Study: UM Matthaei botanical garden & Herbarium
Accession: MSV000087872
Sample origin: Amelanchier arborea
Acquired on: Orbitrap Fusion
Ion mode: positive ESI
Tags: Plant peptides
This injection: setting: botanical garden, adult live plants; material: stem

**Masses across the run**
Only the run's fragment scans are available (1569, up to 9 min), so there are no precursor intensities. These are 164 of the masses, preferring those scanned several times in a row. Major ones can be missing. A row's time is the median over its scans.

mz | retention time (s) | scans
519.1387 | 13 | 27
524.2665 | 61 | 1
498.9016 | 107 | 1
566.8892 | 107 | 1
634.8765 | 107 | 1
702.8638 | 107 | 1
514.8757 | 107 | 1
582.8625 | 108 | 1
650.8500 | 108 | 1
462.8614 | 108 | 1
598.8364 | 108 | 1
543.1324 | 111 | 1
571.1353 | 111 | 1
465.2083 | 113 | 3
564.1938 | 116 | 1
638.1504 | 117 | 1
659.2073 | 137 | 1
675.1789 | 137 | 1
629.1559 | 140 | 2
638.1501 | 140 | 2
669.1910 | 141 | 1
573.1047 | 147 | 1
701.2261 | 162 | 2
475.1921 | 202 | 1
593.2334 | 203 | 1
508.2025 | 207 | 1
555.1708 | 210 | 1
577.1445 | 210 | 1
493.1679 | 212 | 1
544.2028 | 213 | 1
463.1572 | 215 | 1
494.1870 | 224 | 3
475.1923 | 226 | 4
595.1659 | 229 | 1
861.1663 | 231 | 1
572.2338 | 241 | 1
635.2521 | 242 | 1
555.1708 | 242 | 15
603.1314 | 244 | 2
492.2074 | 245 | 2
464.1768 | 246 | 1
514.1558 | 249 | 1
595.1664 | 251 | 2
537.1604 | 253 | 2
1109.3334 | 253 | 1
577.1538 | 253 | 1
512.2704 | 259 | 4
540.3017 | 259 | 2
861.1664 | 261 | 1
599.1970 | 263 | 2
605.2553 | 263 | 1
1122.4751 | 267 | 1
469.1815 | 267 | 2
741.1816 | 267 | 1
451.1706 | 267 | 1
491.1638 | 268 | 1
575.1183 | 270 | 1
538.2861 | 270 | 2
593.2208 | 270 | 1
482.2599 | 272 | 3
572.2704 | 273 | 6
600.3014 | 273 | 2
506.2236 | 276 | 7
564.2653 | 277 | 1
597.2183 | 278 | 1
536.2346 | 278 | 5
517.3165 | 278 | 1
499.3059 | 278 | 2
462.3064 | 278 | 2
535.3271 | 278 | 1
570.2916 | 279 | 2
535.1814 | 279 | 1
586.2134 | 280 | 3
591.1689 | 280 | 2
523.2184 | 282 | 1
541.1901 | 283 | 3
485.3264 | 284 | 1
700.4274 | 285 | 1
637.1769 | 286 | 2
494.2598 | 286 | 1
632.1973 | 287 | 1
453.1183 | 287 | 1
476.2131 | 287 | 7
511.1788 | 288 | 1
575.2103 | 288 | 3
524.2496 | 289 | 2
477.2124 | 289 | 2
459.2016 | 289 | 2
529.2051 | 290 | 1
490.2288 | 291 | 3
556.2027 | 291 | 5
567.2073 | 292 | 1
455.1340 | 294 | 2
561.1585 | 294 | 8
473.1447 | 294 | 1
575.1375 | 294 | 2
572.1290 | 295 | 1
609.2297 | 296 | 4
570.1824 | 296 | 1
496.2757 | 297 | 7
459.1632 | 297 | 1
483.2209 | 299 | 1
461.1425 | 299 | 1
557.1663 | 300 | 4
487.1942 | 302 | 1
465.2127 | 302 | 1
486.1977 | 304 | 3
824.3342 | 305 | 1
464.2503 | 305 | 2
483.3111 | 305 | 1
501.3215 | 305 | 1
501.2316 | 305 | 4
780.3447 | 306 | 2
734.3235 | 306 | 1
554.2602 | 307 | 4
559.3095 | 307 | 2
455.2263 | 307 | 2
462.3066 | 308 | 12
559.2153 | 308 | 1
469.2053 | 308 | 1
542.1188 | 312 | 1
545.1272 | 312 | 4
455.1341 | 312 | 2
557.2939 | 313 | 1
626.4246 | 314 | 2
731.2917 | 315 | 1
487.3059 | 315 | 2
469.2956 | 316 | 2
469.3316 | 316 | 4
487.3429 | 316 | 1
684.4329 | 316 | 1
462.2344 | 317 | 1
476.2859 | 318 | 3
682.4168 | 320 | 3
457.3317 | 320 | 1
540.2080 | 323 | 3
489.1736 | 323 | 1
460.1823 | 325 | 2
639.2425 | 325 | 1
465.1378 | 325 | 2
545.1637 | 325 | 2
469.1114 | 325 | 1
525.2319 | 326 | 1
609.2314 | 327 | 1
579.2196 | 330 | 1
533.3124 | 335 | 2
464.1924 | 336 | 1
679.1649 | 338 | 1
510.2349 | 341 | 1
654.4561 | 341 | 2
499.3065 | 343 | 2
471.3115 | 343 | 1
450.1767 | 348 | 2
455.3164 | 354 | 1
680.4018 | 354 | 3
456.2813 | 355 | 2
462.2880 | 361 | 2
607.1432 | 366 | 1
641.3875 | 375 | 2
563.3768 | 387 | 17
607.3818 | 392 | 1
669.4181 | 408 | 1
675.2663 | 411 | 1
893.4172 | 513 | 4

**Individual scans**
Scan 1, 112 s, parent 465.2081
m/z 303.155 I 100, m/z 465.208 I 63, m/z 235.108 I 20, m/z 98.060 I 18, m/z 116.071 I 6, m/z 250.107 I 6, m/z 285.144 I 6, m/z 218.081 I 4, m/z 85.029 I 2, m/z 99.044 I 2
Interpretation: Tentatively COC1=C(NC(CCC(N)=O)COC2OC(CO)C(O)C(O)C2O)CC(O)(CO)CC1=O or a related isomer (C19H32N2O11, [M+H]+).
Possible structures for C19H32N2O11 [M+H]+ (probability): COC1=C(NC(CCC(N)=O)COC2OC(CO)C(O)C(O)C2O)CC(O)(CO)CC1=O: 38%; COC1=C(NC(CCC(N)=O)COC2C(CO)OC(O)C(O)C2O)CC(O)(CO)CC1=O: 18%; COC1=C(NC(CO)CCC(N)=O)CC(CO)(OC2C(CO)OC(O)C(O)C2O)CC1=O: 3%; other: 41%
Annotated peaks: 98.060 C5H8NO+; 116.071 C5H10NO2+; 235.108 C12H15N2O3+; 250.107 C13H16NO4+; 285.144 C13H21N2O5+; 303.155 C13H23N2O6+; 465.208 precursor

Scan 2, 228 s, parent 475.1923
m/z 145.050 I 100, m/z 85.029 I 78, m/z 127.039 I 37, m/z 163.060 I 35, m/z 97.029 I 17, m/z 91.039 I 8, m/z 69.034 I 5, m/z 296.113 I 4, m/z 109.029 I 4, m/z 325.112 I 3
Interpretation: Neutral formula C20H27NO11 ([M+NH4]+); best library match amygdalin, SMILES C(C#N)(OC1OC(COC2OC(CO)C(O)C(O)C2O)C(O)C(O)C1O)c1ccccc1. Regioisomers cannot be ruled out by MS2. Compound class: Organic oxygen compounds > Organooxygen compounds.
Annotated peaks: 69.034 C4H5O+; 85.029 C4H5O2+; 91.039 C3H7O3+; 97.029 C5H5O2+; 109.029 C6H5O2+; 127.039 C6H7O3+; 145.050 C6H9O4+; 163.060 C6H11O5+; 296.113 C14H18NO6+; 325.112 C12H21O10+

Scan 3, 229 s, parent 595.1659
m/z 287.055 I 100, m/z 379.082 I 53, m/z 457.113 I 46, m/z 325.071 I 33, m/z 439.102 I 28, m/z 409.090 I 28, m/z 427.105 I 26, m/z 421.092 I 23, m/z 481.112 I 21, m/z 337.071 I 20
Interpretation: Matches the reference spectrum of Vicenin 2. Formula C27H30O15, ion [M+H]+, structure O=c1cc(-c2ccc(O)cc2)oc2c(C3OC(CO)C(O)C(O)C3O)c(O)c(C3OC(CO)C(O)C(O)C3O)c(O)c12. Class: Phenylpropanoids and polyketides > Flavonoids.
Annotated peaks: 287.055 C15H11O6+; 325.071 C18H13O6+; 337.071 C19H13O6+; 427.105 C22H19O9+; 457.113 C23H21O10+; 481.112 C25H21O10+

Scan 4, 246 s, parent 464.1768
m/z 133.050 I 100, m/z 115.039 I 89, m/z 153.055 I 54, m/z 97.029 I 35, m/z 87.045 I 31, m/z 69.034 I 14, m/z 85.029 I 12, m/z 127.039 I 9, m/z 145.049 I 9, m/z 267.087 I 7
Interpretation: Tentative: Gaultherin (C19H26O12, [M+NH4]+), OC1C(O)COC(OCC2OC(Oc3ccccc3C(=O)OC)C(O)C(O)C2O)C1O, or a close isomer. Belongs to Organic oxygen compounds / Organooxygen compounds.
Annotated peaks: 69.034 C4H5O+; 85.029 C4H5O2+; 87.045 C4H7O2+; 97.029 C5H5O2+; 115.039 C5H7O3+; 127.039 C6H7O3+; 133.050 C5H9O4+; 145.049 C6H9O4+; 153.055 C8H9O3+

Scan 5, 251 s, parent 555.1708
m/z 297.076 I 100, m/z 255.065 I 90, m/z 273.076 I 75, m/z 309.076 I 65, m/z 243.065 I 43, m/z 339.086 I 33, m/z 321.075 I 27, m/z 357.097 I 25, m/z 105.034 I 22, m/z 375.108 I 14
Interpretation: Likely formula C25H30O14 ([M+H]+, ion C25H31O14+). Class: Organooxygen compounds.
Possible structures for C25H30O14 [M+H]+ (probability): O=C(c1ccccc1)c1c(O)cc(OC2OC(CO)C(O)C(O)C2O)c(C2OC(CO)C(O)C(O)C2O)c1O (in silico): 5%; O=C(c1ccccc1)c1c(O)cc(O)c(C2OC(CO)C(O)C(O)C2O)c1OC1OC(CO)C(O)C(O)C1O (in silico): 3%; O=C(c1ccccc1)c1c(OC2OC(CO)C(O)C(O)C2O)cc(O)c(C2OC(CO)C(O)C(O)C2O)c1O (in silico): 3%; other: 89%
Annotated peaks: 105.034 C7H5O+; 243.065 C14H11O4+; 255.065 C15H11O4+; 273.076 C15H13O5+; 297.076 C17H13O5+; 357.097 C19H17O7+; 375.108 C19H19O8+

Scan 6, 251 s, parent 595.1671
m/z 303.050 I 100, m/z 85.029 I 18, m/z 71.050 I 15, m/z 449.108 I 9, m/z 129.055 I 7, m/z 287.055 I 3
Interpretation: Quercetin-3,7-O-alpha-L-dirhamnopyranoside, C27H30O15, [M+H]+, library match (level 2). SMILES CC1OC(Oc2cc(O)c3c(=O)c(OC4OC(C)C(O)C(O)C4O)c(-c4ccc(O)c(O)c4)oc3c2)C(O)C(O)C1O Stereochemistry is not determined. Compound class: Phenylpropanoids and polyketides / Flavonoids.
Annotated peaks: 71.050 C4H7O+; 85.029 C4H5O2+; 129.055 C6H9O3+; 287.055 C15H11O6+; 303.050 C15H11O7+; 449.108 C21H21O11+

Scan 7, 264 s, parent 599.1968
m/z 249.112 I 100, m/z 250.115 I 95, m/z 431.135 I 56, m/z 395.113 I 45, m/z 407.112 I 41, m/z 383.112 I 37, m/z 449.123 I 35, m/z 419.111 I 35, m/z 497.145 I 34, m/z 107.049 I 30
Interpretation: [M+H]+ of C27H34O15; probably Phloretin + C-Hex, C-Hex, O=C(CCc1ccc(O)cc1)c1c(O)c(C2OC(CO)C(O)C(O)C2O)c(O)c(C2OC(CO)C(O)C(O)C2O)c1O or a near isomer. Class: Linear 1,3-diarylpropanoids.
Possible structures for C27H34O15 [M+H]+ (probability): Phloretin + C-Hex, C-Hex, O=C(CCc1ccc(O)cc1)c1c(O)c(C2OC(CO)C(O)C(O)C2O)c(O)c(C2OC(CO)C(O)C(O)C2O)c1O: 41%; other: 59%
Annotated peaks: 107.049 C7H7O+; 249.112 C14H17O4+; 419.111 C24H19O7+; 431.135 C22H23O9+; 449.123 C25H21O8+; 497.145 C26H25O10+

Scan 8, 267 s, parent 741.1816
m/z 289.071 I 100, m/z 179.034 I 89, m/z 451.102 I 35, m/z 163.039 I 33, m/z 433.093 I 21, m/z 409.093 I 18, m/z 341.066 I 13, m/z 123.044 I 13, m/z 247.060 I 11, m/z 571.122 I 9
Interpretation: Likely cinchonain IIa, O=C1CC(c2ccc(O)c(O)c2)c2c(cc(O)c3c2OC(c2ccc(O)c(O)c2)C(O)C3c2c(O)cc(O)c3c2OC(c2ccc(O)c(O)c2)C(O)C3)O1 (C39H32O15, [M+H]+). Class: Flavonoids.
Possible structures for C39H32O15 [M+H]+ (probability): cinchonain IIa, O=C1CC(c2ccc(O)c(O)c2)c2c(cc(O)c3c2OC(c2ccc(O)c(O)c2)C(O)C3c2c(O)cc(O)c3c2OC(c2ccc(O)c(O)c2)C(O)C3)O1: 75%; other: 25%
Annotated peaks: 123.044 C7H7O2+; 163.039 C9H7O3+; 179.034 C9H7O4+; 247.060 C13H11O5+; 289.071 C15H13O6+ (*c1c(O)cc(O)c2c1OC(c1ccc(O)c(O)c1)C(O)C2); 341.066 C18H13O7+; 409.093 C22H17O8+; 433.093 C24H17O8+; 451.102 C24H19O9+; 571.122 C31H23O11+

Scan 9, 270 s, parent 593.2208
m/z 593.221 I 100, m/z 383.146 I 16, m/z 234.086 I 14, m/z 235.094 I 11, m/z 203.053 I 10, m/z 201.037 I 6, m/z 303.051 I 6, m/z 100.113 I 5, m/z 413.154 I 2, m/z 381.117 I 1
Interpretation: Tentatively Rourinoside, COc1cc(C(OC2OC(CO)C(O)C(O)C2O)C(CO)Oc2c(OC)cc(CCCO)cc2OC)ccc1O or a related isomer (C27H38O13, [M+Na]+). Class: Lignan glycosides.
Possible structures for C27H38O13 [M+Na]+ (probability): Rourinoside, COc1cc(C(OC2OC(CO)C(O)C(O)C2O)C(CO)Oc2c(OC)cc(CCCO)cc2OC)ccc1O: 42%; other: 58%
Annotated peaks: 201.037 C6H10NaO6+; 203.053 C6H12NaO6+; 234.086 C11H15NaO4+•; 235.094 C11H16NaO4+; 303.051 C15H11O7+; 383.146 C20H24NaO6+; 593.221 precursor

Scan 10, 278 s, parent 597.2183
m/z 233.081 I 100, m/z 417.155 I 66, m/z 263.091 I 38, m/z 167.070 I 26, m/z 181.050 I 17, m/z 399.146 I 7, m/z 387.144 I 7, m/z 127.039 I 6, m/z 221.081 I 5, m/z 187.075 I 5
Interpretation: Tentatively COc1cc(C(=O)C2COC(c3cc(OC)c(OC4OC(CO)C(O)C(O)C4O)c(OC)c3)C2CO)cc(OC)c1O or a related isomer (C28H36O14, [M+H]+). Class: Lignan glycosides.
Annotated peaks: 127.039 C6H7O3+; 167.070 C9H11O3+; 181.050 C9H9O4+; 187.075 C12H11O2+; 221.081 C12H13O4+; 233.081 C13H13O4+; 263.091 C14H15O5+; 387.144 C21H23O7+; 417.155 C22H25O8+

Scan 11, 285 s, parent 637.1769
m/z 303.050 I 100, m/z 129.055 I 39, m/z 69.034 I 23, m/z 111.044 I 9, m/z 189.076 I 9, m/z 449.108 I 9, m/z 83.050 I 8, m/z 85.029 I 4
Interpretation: Tentatively Quercetin 3-(4''-acetylrhamnoside) 7-rhamnoside, CC(=O)OC1C(C)OC(Oc2c(-c3ccc(O)c(O)c3)oc3cc(OC4OC(C)C(O)C(O)C4O)cc(O)c3c2=O)C(O)C1O or a related isomer (C29H32O16, [M+H]+). Class: Flavonoids.
Annotated peaks: 69.034 C4H5O+; 83.050 C5H7O+; 111.044 C6H7O2+; 129.055 C6H9O3+; 189.076 C8H13O5+; 303.050 C15H11O7+; 449.108 C21H21O11+

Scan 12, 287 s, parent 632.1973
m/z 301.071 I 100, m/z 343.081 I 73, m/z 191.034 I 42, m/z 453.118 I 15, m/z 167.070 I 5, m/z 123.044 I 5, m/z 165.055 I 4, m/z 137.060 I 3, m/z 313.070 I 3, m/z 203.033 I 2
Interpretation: Tentatively O=C1CC(c2ccc(OC3OC(CO)C(O)C(O)C3O)c(O)c2)c2c(O)cc3c(c2O1)CC(O)C(c1ccc(O)c(O)c1)O3 or a related isomer (C30H30O14, [M+NH4]+). Class: Flavonoids.
Possible structures for C30H30O14 [M+NH4]+ (probability): O=C1CC(c2ccc(OC3OC(CO)C(O)C(O)C3O)c(O)c2)c2c(O)cc3c(c2O1)CC(O)C(c1ccc(O)c(O)c1)O3: 7%; Cinchonain Id 7-glucoside, O=C1CC(c2ccc(O)c(O)c2)c2c(OC3OC(CO)C(O)C(O)C3O)cc3c(c2O1)CC(O)C(c1ccc(O)c(O)c1)O3: 6%; other: 87%
Annotated peaks: 123.044 C7H7O2+; 167.070 C9H11O3+; 191.034 C10H7O4+; 301.071 C16H13O6+; 343.081 C18H15O7+; 453.118 C24H21O9+

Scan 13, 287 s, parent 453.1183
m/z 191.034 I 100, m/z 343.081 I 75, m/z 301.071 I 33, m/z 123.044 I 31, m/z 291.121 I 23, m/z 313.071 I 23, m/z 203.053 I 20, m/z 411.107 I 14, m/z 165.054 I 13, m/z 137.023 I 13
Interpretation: Tentatively Cinchonain-Ib, O=C1CC(c2ccc(O)c(O)c2)c2c(cc(O)c3c2OC(c2ccc(O)c(O)c2)C(O)C3)O1 (C24H20O9, [M+H]+). Class: Flavonoids.
Possible structures for C24H20O9 [M+H]+ (probability): Cinchonain-Ib, O=C1CC(c2ccc(O)c(O)c2)c2c(cc(O)c3c2OC(c2ccc(O)c(O)c2)C(O)C3)O1: 65%; cinchonain Id, O=C1CC(c2ccc(O)c(O)c2)c2c(O)cc3c(c2O1)CC(O)C(c1ccc(O)c(O)c1)O3: 5%; O=C1CC(c2ccc(O)c(O)c2)c2c(cc3c(c2O)CC(O)C(c2ccc(O)c(O)c2)O3)O1: 4%; other: 26%
Annotated peaks: 123.044 C7H7O2+; 137.023 C7H5O3+; 165.054 C9H9O3+; 191.034 C10H7O4+; 301.071 C16H13O6+; 313.071 C17H13O6+; 343.081 C18H15O7+; 411.107 C22H19O8+ (loss of C2H2O)

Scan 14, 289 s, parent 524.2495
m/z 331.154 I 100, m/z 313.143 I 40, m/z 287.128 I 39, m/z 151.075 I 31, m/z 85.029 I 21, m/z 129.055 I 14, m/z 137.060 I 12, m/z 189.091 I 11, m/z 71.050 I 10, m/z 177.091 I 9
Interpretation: Tentative: Icariside E4 (C26H34O10, [M+NH4]+), COc1cc(C2Oc3c(OC)cc(CCCO)cc3C2CO)ccc1OC1OC(C)C(O)C(O)C1O, or a close isomer. Class: Phenylpropanoids and polyketides / 2-arylbenzofuran flavonoids.
Annotated peaks: 71.050 C4H7O+; 85.029 C4H5O2+; 129.055 C6H9O3+; 137.060 C8H9O2+; 151.075 C9H11O2+; 177.091 C11H13O2+; 287.128 C17H19O4+; 313.143 C19H21O4+; 331.154 C19H23O5+

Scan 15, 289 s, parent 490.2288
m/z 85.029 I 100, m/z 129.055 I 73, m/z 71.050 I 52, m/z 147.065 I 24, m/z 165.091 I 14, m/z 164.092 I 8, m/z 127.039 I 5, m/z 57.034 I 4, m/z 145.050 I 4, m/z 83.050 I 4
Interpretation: Tentatively Eugenol rutinoside, C=CCc1ccc(OC2OC(COC3OC(C)C(O)C(O)C3O)C(O)C(O)C2O)c(OC)c1 or a related isomer (C22H32O11, [M+NH4]+).
Possible structures for C22H32O11 [M+NH4]+ (probability): Eugenol rutinoside, C=CCc1ccc(OC2OC(COC3OC(C)C(O)C(O)C3O)C(O)C(O)C2O)c(OC)c1: 35%; other: 65%
Annotated peaks: 57.034 C3H5O+; 71.050 C4H7O+; 83.050 C5H7O+; 85.029 C4H5O2+; 127.039 C6H7O3+; 129.055 C6H9O3+; 145.050 C6H9O4+; 147.065 C6H11O4+; 164.092 C6H14NO4+; 165.091 C10H13O2+

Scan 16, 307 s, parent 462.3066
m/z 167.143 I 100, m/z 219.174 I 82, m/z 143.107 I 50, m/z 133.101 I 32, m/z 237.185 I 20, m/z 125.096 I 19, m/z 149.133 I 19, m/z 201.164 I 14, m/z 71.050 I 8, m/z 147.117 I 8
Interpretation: Likely formula C23H40O8 ([M+NH4]+, ion C23H44NO8+).
Annotated peaks: 71.050 C4H7O+; 125.096 C8H13O+; 133.101 C10H13+; 143.107 C8H15O2+; 147.117 C11H15+; 149.133 C11H17+; 167.143 C11H19O+; 201.164 C15H21+; 219.174 C15H23O+; 237.185 C15H25O2+

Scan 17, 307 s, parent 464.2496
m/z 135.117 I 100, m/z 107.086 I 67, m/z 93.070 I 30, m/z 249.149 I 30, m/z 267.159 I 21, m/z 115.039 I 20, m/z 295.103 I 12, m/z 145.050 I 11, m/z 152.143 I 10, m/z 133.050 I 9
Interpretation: [M+NH4]+ of C21H34O10. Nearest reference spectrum [(1S,5R)-6,6-Dimethylbicyclo[3.1.1]hept-2-en-2-yl]methyl 6-O-alpha-L-arabinopyranosyl-beta-D-glucopyranoside, CC1(C)C2CC=C(COC3OC(COC4OCC(O)C(O)C4O)C(O)C(O)C3O)C1C2; the fit is partial, so an isomer is as likely. Class: Lipids and lipid-like molecules > Prenol lipids.
Annotated peaks: 93.070 C7H9+; 107.086 C8H11+; 115.039 C5H7O3+; 133.050 C5H9O4+; 135.117 C10H15+; 145.050 C6H9O4+; 152.143 C10H18N+; 249.149 C15H21O3+; 267.159 C15H23O4+; 295.103 C11H19O9+

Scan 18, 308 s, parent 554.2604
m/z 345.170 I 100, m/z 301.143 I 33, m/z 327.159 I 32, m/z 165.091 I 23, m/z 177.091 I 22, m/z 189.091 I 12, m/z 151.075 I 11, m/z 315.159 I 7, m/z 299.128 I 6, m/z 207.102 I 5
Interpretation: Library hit: C1(OCC2c3cc(CCCO)cc(OC)c3OC2c2ccc(OC)c(OC)c2)OC(CO)C(O)C(O)C1O; C27H36O11; [M+NH4]+. Regioisomers cannot be ruled out by MS2. Belongs to Phenylpropanoids and polyketides > 2-arylbenzofuran flavonoids.
Annotated peaks: 151.075 C9H11O2+; 165.091 C10H13O2+; 177.091 C11H13O2+; 189.091 C12H13O2+; 207.102 C12H15O3+; 299.128 C18H19O4+; 301.143 C18H21O4+; 315.159 C19H23O4+; 327.159 C20H23O4+; 345.170 C20H25O5+

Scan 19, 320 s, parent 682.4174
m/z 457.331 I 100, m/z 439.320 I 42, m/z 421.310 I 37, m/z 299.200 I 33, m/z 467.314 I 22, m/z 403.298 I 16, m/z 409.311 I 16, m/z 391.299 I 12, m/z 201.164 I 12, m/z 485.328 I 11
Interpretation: Tentatively Ilexsaponin A1, CC1CCC2(C(=O)OC3OC(CO)C(O)C(O)C3O)CCC3(C)C(=CCC4C5(C)CCC(O)C(C)(C(=O)O)C5CCC43C)C2C1(C)O or a related isomer (C36H56O11, [M+NH4]+).
Annotated peaks: 201.164 C15H21+; 299.200 C20H27O2+; 409.311 C28H41O2+; 439.320 C29H43O3+; 457.331 C29H45O4+; 485.328 C30H45O5+

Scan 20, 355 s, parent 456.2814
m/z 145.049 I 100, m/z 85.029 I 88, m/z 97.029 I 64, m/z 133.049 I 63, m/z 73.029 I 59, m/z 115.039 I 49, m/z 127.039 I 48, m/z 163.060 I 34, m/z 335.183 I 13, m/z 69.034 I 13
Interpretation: Tentatively CCCCCCCCOC1OC(COC2OC(C)C(O)C(O)C2O)C(O)C(O)C1O or a related isomer (C20H38O10, [M+NH4]+). Class: Fatty Acyls.
Annotated peaks: 69.034 C4H5O+; 73.029 C3H5O2+; 85.029 C4H5O2+; 97.029 C5H5O2+; 115.039 C5H7O3+; 127.039 C6H7O3+; 133.049 C5H9O4+; 145.049 C6H9O4+; 163.060 C6H11O5+

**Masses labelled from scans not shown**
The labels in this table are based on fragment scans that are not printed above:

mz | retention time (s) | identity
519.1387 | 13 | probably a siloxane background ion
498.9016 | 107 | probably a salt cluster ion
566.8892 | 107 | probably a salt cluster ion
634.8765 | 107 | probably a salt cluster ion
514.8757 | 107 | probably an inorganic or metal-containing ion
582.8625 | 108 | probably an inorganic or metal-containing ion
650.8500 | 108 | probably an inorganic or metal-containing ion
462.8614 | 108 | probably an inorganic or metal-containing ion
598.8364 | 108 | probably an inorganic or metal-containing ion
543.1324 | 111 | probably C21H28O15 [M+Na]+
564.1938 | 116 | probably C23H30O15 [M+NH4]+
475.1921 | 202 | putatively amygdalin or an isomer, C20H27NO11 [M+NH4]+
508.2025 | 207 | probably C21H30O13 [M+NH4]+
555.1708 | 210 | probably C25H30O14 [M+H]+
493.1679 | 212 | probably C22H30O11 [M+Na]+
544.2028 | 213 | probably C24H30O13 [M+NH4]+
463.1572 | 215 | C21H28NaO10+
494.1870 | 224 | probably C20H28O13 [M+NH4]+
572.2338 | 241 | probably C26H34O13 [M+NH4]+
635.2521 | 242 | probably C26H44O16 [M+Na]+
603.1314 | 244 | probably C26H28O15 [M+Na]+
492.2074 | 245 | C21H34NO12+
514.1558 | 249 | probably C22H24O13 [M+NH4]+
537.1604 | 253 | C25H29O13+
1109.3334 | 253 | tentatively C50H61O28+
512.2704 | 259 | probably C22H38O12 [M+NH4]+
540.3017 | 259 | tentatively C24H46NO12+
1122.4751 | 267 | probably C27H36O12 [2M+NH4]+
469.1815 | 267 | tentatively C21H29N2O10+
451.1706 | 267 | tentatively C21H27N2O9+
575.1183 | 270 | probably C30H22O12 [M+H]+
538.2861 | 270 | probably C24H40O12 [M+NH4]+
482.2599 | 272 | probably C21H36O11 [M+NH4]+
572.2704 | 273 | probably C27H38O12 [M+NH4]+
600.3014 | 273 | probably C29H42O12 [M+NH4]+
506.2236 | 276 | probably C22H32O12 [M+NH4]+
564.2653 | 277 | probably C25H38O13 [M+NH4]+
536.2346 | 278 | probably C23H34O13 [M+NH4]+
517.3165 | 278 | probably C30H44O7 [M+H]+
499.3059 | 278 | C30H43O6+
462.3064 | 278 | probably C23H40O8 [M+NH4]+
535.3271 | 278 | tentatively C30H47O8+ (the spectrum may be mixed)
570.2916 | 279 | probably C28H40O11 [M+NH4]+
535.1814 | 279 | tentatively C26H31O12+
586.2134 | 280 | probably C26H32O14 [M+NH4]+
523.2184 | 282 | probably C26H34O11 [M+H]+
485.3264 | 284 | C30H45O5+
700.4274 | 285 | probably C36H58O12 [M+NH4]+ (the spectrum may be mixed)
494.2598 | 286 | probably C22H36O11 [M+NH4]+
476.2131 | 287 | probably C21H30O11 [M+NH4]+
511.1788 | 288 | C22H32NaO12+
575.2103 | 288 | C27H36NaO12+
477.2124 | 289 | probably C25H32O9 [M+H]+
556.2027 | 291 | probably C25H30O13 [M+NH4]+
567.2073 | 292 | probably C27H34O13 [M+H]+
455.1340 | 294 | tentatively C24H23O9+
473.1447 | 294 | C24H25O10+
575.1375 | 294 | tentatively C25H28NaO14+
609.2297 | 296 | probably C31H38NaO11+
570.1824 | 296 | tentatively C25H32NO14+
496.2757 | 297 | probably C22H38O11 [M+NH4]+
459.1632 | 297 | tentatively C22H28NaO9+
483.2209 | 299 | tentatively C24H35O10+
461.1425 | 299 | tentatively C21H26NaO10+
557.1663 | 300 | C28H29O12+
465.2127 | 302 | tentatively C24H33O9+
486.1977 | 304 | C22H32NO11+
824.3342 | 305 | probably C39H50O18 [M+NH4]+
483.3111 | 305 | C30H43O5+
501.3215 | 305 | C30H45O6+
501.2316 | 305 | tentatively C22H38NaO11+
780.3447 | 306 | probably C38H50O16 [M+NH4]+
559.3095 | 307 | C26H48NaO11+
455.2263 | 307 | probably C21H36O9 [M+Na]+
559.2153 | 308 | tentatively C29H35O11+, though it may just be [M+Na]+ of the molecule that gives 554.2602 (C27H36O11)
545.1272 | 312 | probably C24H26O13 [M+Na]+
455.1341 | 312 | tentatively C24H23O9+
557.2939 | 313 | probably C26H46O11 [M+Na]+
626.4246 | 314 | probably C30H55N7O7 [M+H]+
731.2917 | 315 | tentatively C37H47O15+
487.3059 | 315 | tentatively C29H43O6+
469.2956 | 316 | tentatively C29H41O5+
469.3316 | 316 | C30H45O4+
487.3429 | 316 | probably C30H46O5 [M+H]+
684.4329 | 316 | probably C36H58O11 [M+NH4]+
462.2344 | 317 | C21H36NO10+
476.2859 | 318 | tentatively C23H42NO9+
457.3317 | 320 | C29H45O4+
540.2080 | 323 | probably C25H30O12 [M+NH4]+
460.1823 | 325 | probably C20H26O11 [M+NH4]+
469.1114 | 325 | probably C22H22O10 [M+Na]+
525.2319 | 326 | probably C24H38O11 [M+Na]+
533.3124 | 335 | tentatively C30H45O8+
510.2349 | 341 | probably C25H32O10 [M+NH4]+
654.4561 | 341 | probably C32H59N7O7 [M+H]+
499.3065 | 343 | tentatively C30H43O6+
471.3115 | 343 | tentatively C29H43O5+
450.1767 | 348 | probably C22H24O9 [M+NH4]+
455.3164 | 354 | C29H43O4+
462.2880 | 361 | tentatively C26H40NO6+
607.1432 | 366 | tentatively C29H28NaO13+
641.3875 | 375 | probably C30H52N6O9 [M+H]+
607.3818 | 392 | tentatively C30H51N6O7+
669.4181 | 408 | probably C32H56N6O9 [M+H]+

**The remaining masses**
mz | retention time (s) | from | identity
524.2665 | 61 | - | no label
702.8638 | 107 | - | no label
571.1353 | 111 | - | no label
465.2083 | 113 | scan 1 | tentatively COC1=C(NC(CCC(N)=O)COC2OC(CO)C(O)C(O)C2O)CC(O)(CO)CC1=O or an isomer, C19H32N2O11 [M+H]+
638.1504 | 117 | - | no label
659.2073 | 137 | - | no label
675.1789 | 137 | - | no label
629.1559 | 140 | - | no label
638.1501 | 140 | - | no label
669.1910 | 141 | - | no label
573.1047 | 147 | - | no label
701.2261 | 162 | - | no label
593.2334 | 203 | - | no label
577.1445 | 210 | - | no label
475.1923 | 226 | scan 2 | putatively amygdalin or an isomer, C20H27NO11 [M+NH4]+
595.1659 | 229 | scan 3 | putatively Vicenin 2, C27H30O15 [M+H]+
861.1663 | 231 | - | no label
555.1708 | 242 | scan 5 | probably C25H30O14 [M+H]+
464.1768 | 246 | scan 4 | tentatively Gaultherin or an isomer, C19H26O12 [M+NH4]+
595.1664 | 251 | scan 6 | putatively Quercetin-3,7-O-alpha-L-dirhamnopyranoside or an isomer, C27H30O15 [M+H]+
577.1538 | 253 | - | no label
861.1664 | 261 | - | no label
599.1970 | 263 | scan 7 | likely Phloretin + C-Hex, C-Hex or an isomer, C27H34O15 [M+H]+
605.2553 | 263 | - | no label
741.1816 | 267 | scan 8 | likely cinchonain IIa, C39H32O15 [M+H]+
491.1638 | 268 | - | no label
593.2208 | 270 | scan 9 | tentatively Rourinoside or an isomer, C27H38O13 [M+Na]+
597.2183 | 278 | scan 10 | tentatively COc1cc(C(=O)C2COC(c3cc(OC)c(OC4OC(CO)C(O)C(O)C4O)c(OC)c3)C2CO)cc(OC)c1O or an isomer, C28H36O14 [M+H]+
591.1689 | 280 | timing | probably [M+Na]+ of the molecule that gives 586.2134 (C26H32O14)
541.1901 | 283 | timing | probably [M+Na]+ of the molecule that gives 536.2346 (C23H34O13)
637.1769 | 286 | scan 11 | tentatively Quercetin 3-(4''-acetylrhamnoside) 7-rhamnoside or an isomer, C29H32O16 [M+H]+
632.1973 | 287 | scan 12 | tentatively O=C1CC(c2ccc(OC3OC(CO)C(O)C(O)C3O)c(O)c2)c2c(O)cc3c(c2O1)CC(O)C(c1ccc(O)c(O)c1)O3 or an isomer, C30H30O14 [M+NH4]+
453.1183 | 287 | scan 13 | tentatively Cinchonain-Ib, C24H20O9 [M+H]+
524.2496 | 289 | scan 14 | tentatively Icariside E4 or an isomer, C26H34O10 [M+NH4]+
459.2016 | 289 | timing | probably [M+H-H2O]+ of the molecule that gives 477.2124 (C25H32O9)
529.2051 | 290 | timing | probably [M+Na]+ of the molecule that gives 524.2496 (tentatively Icariside E4 or an isomer)
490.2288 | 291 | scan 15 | tentatively Eugenol rutinoside or an isomer, C22H32O11 [M+NH4]+
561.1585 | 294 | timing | probably [M+Na]+ of the molecule that gives 556.2027 (C25H30O13)
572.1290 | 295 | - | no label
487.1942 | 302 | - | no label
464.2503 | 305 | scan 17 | tentatively [(1S,5R)-6,6-Dimethylbicyclo[3.1.1]hept-2-en-2-yl]methyl 6-O-alpha-L-arabinopyranosyl-beta-D-glucopyranoside or an isomer, C21H34O10 [M+NH4]+
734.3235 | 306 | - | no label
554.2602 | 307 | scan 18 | putatively COc1ccc(C2Oc3c(OC)cc(CCCO)cc3C2COC2OC(CO)C(O)C(O)C2O)cc1OC or an isomer, C27H36O11 [M+NH4]+
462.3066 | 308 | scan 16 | probably C23H40O8 [M+NH4]+
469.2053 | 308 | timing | probably [M+Na]+ of the molecule that gives 464.2503 (C21H34O10)
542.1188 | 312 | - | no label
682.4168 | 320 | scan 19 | tentatively Ilexsaponin A1 or an isomer, C36H56O11 [M+NH4]+
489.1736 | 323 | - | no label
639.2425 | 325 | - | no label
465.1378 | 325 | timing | probably [M+Na]+ of the molecule that gives 460.1823 (C20H26O11)
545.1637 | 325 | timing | probably [M+Na]+ of the molecule that gives 540.2080 (C25H30O12)
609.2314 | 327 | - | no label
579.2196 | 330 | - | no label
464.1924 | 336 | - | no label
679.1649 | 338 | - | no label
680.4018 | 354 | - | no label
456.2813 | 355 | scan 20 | tentatively CCCCCCCCOC1OC(COC2OC(C)C(O)C(O)C2O)C(O)C(O)C1O or an isomer, C20H38O10 [M+NH4]+
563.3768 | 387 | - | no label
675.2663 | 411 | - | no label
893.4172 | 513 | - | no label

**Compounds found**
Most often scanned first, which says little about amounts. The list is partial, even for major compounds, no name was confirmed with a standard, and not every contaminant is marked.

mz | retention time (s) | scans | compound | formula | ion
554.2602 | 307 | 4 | putatively COc1ccc(C2Oc3c(OC)cc(CCCO)cc3C2COC2OC(CO)C(O)C(O)C2O)cc1OC or an isomer | C27H36O11 | [M+NH4]+
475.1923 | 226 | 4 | putatively amygdalin or an isomer | C20H27NO11 | [M+NH4]+
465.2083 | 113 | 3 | tentatively COC1=C(NC(CCC(N)=O)COC2OC(CO)C(O)C(O)C2O)CC(O)(CO)CC1=O or an isomer | C19H32N2O11 | [M+H]+
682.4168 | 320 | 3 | tentatively Ilexsaponin A1 or an isomer | C36H56O11 | [M+NH4]+
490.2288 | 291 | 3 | tentatively Eugenol rutinoside or an isomer | C22H32O11 | [M+NH4]+
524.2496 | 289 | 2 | tentatively Icariside E4 or an isomer | C26H34O10 | [M+NH4]+
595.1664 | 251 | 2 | putatively Quercetin-3,7-O-alpha-L-dirhamnopyranoside or an isomer | C27H30O15 | [M+H]+
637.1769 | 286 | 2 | tentatively Quercetin 3-(4''-acetylrhamnoside) 7-rhamnoside or an isomer | C29H32O16 | [M+H]+
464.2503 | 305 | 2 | tentatively [(1S,5R)-6,6-Dimethylbicyclo[3.1.1]hept-2-en-2-yl]methyl 6-O-alpha-L-arabinopyranosyl-beta-D-glucopyranoside or an isomer | C21H34O10 | [M+NH4]+
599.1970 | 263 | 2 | likely Phloretin + C-Hex, C-Hex or an isomer | C27H34O15 | [M+H]+
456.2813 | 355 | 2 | tentatively CCCCCCCCOC1OC(COC2OC(C)C(O)C(O)C2O)C(O)C(O)C1O or an isomer | C20H38O10 | [M+NH4]+
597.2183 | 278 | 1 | tentatively COc1cc(C(=O)C2COC(c3cc(OC)c(OC4OC(CO)C(O)C(O)C4O)c(OC)c3)C2CO)cc(OC)c1O or an isomer | C28H36O14 | [M+H]+
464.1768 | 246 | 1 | tentatively Gaultherin or an isomer | C19H26O12 | [M+NH4]+
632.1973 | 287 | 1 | tentatively O=C1CC(c2ccc(OC3OC(CO)C(O)C(O)C3O)c(O)c2)c2c(O)cc3c(c2O1)CC(O)C(c1ccc(O)c(O)c1)O3 or an isomer | C30H30O14 | [M+NH4]+
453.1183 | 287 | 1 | tentatively Cinchonain-Ib | C24H20O9 | [M+H]+
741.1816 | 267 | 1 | likely cinchonain IIa | C39H32O15 | [M+H]+
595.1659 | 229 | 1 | putatively Vicenin 2 | C27H30O15 | [M+H]+
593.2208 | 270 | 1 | tentatively Rourinoside or an isomer | C27H38O13 | [M+Na]+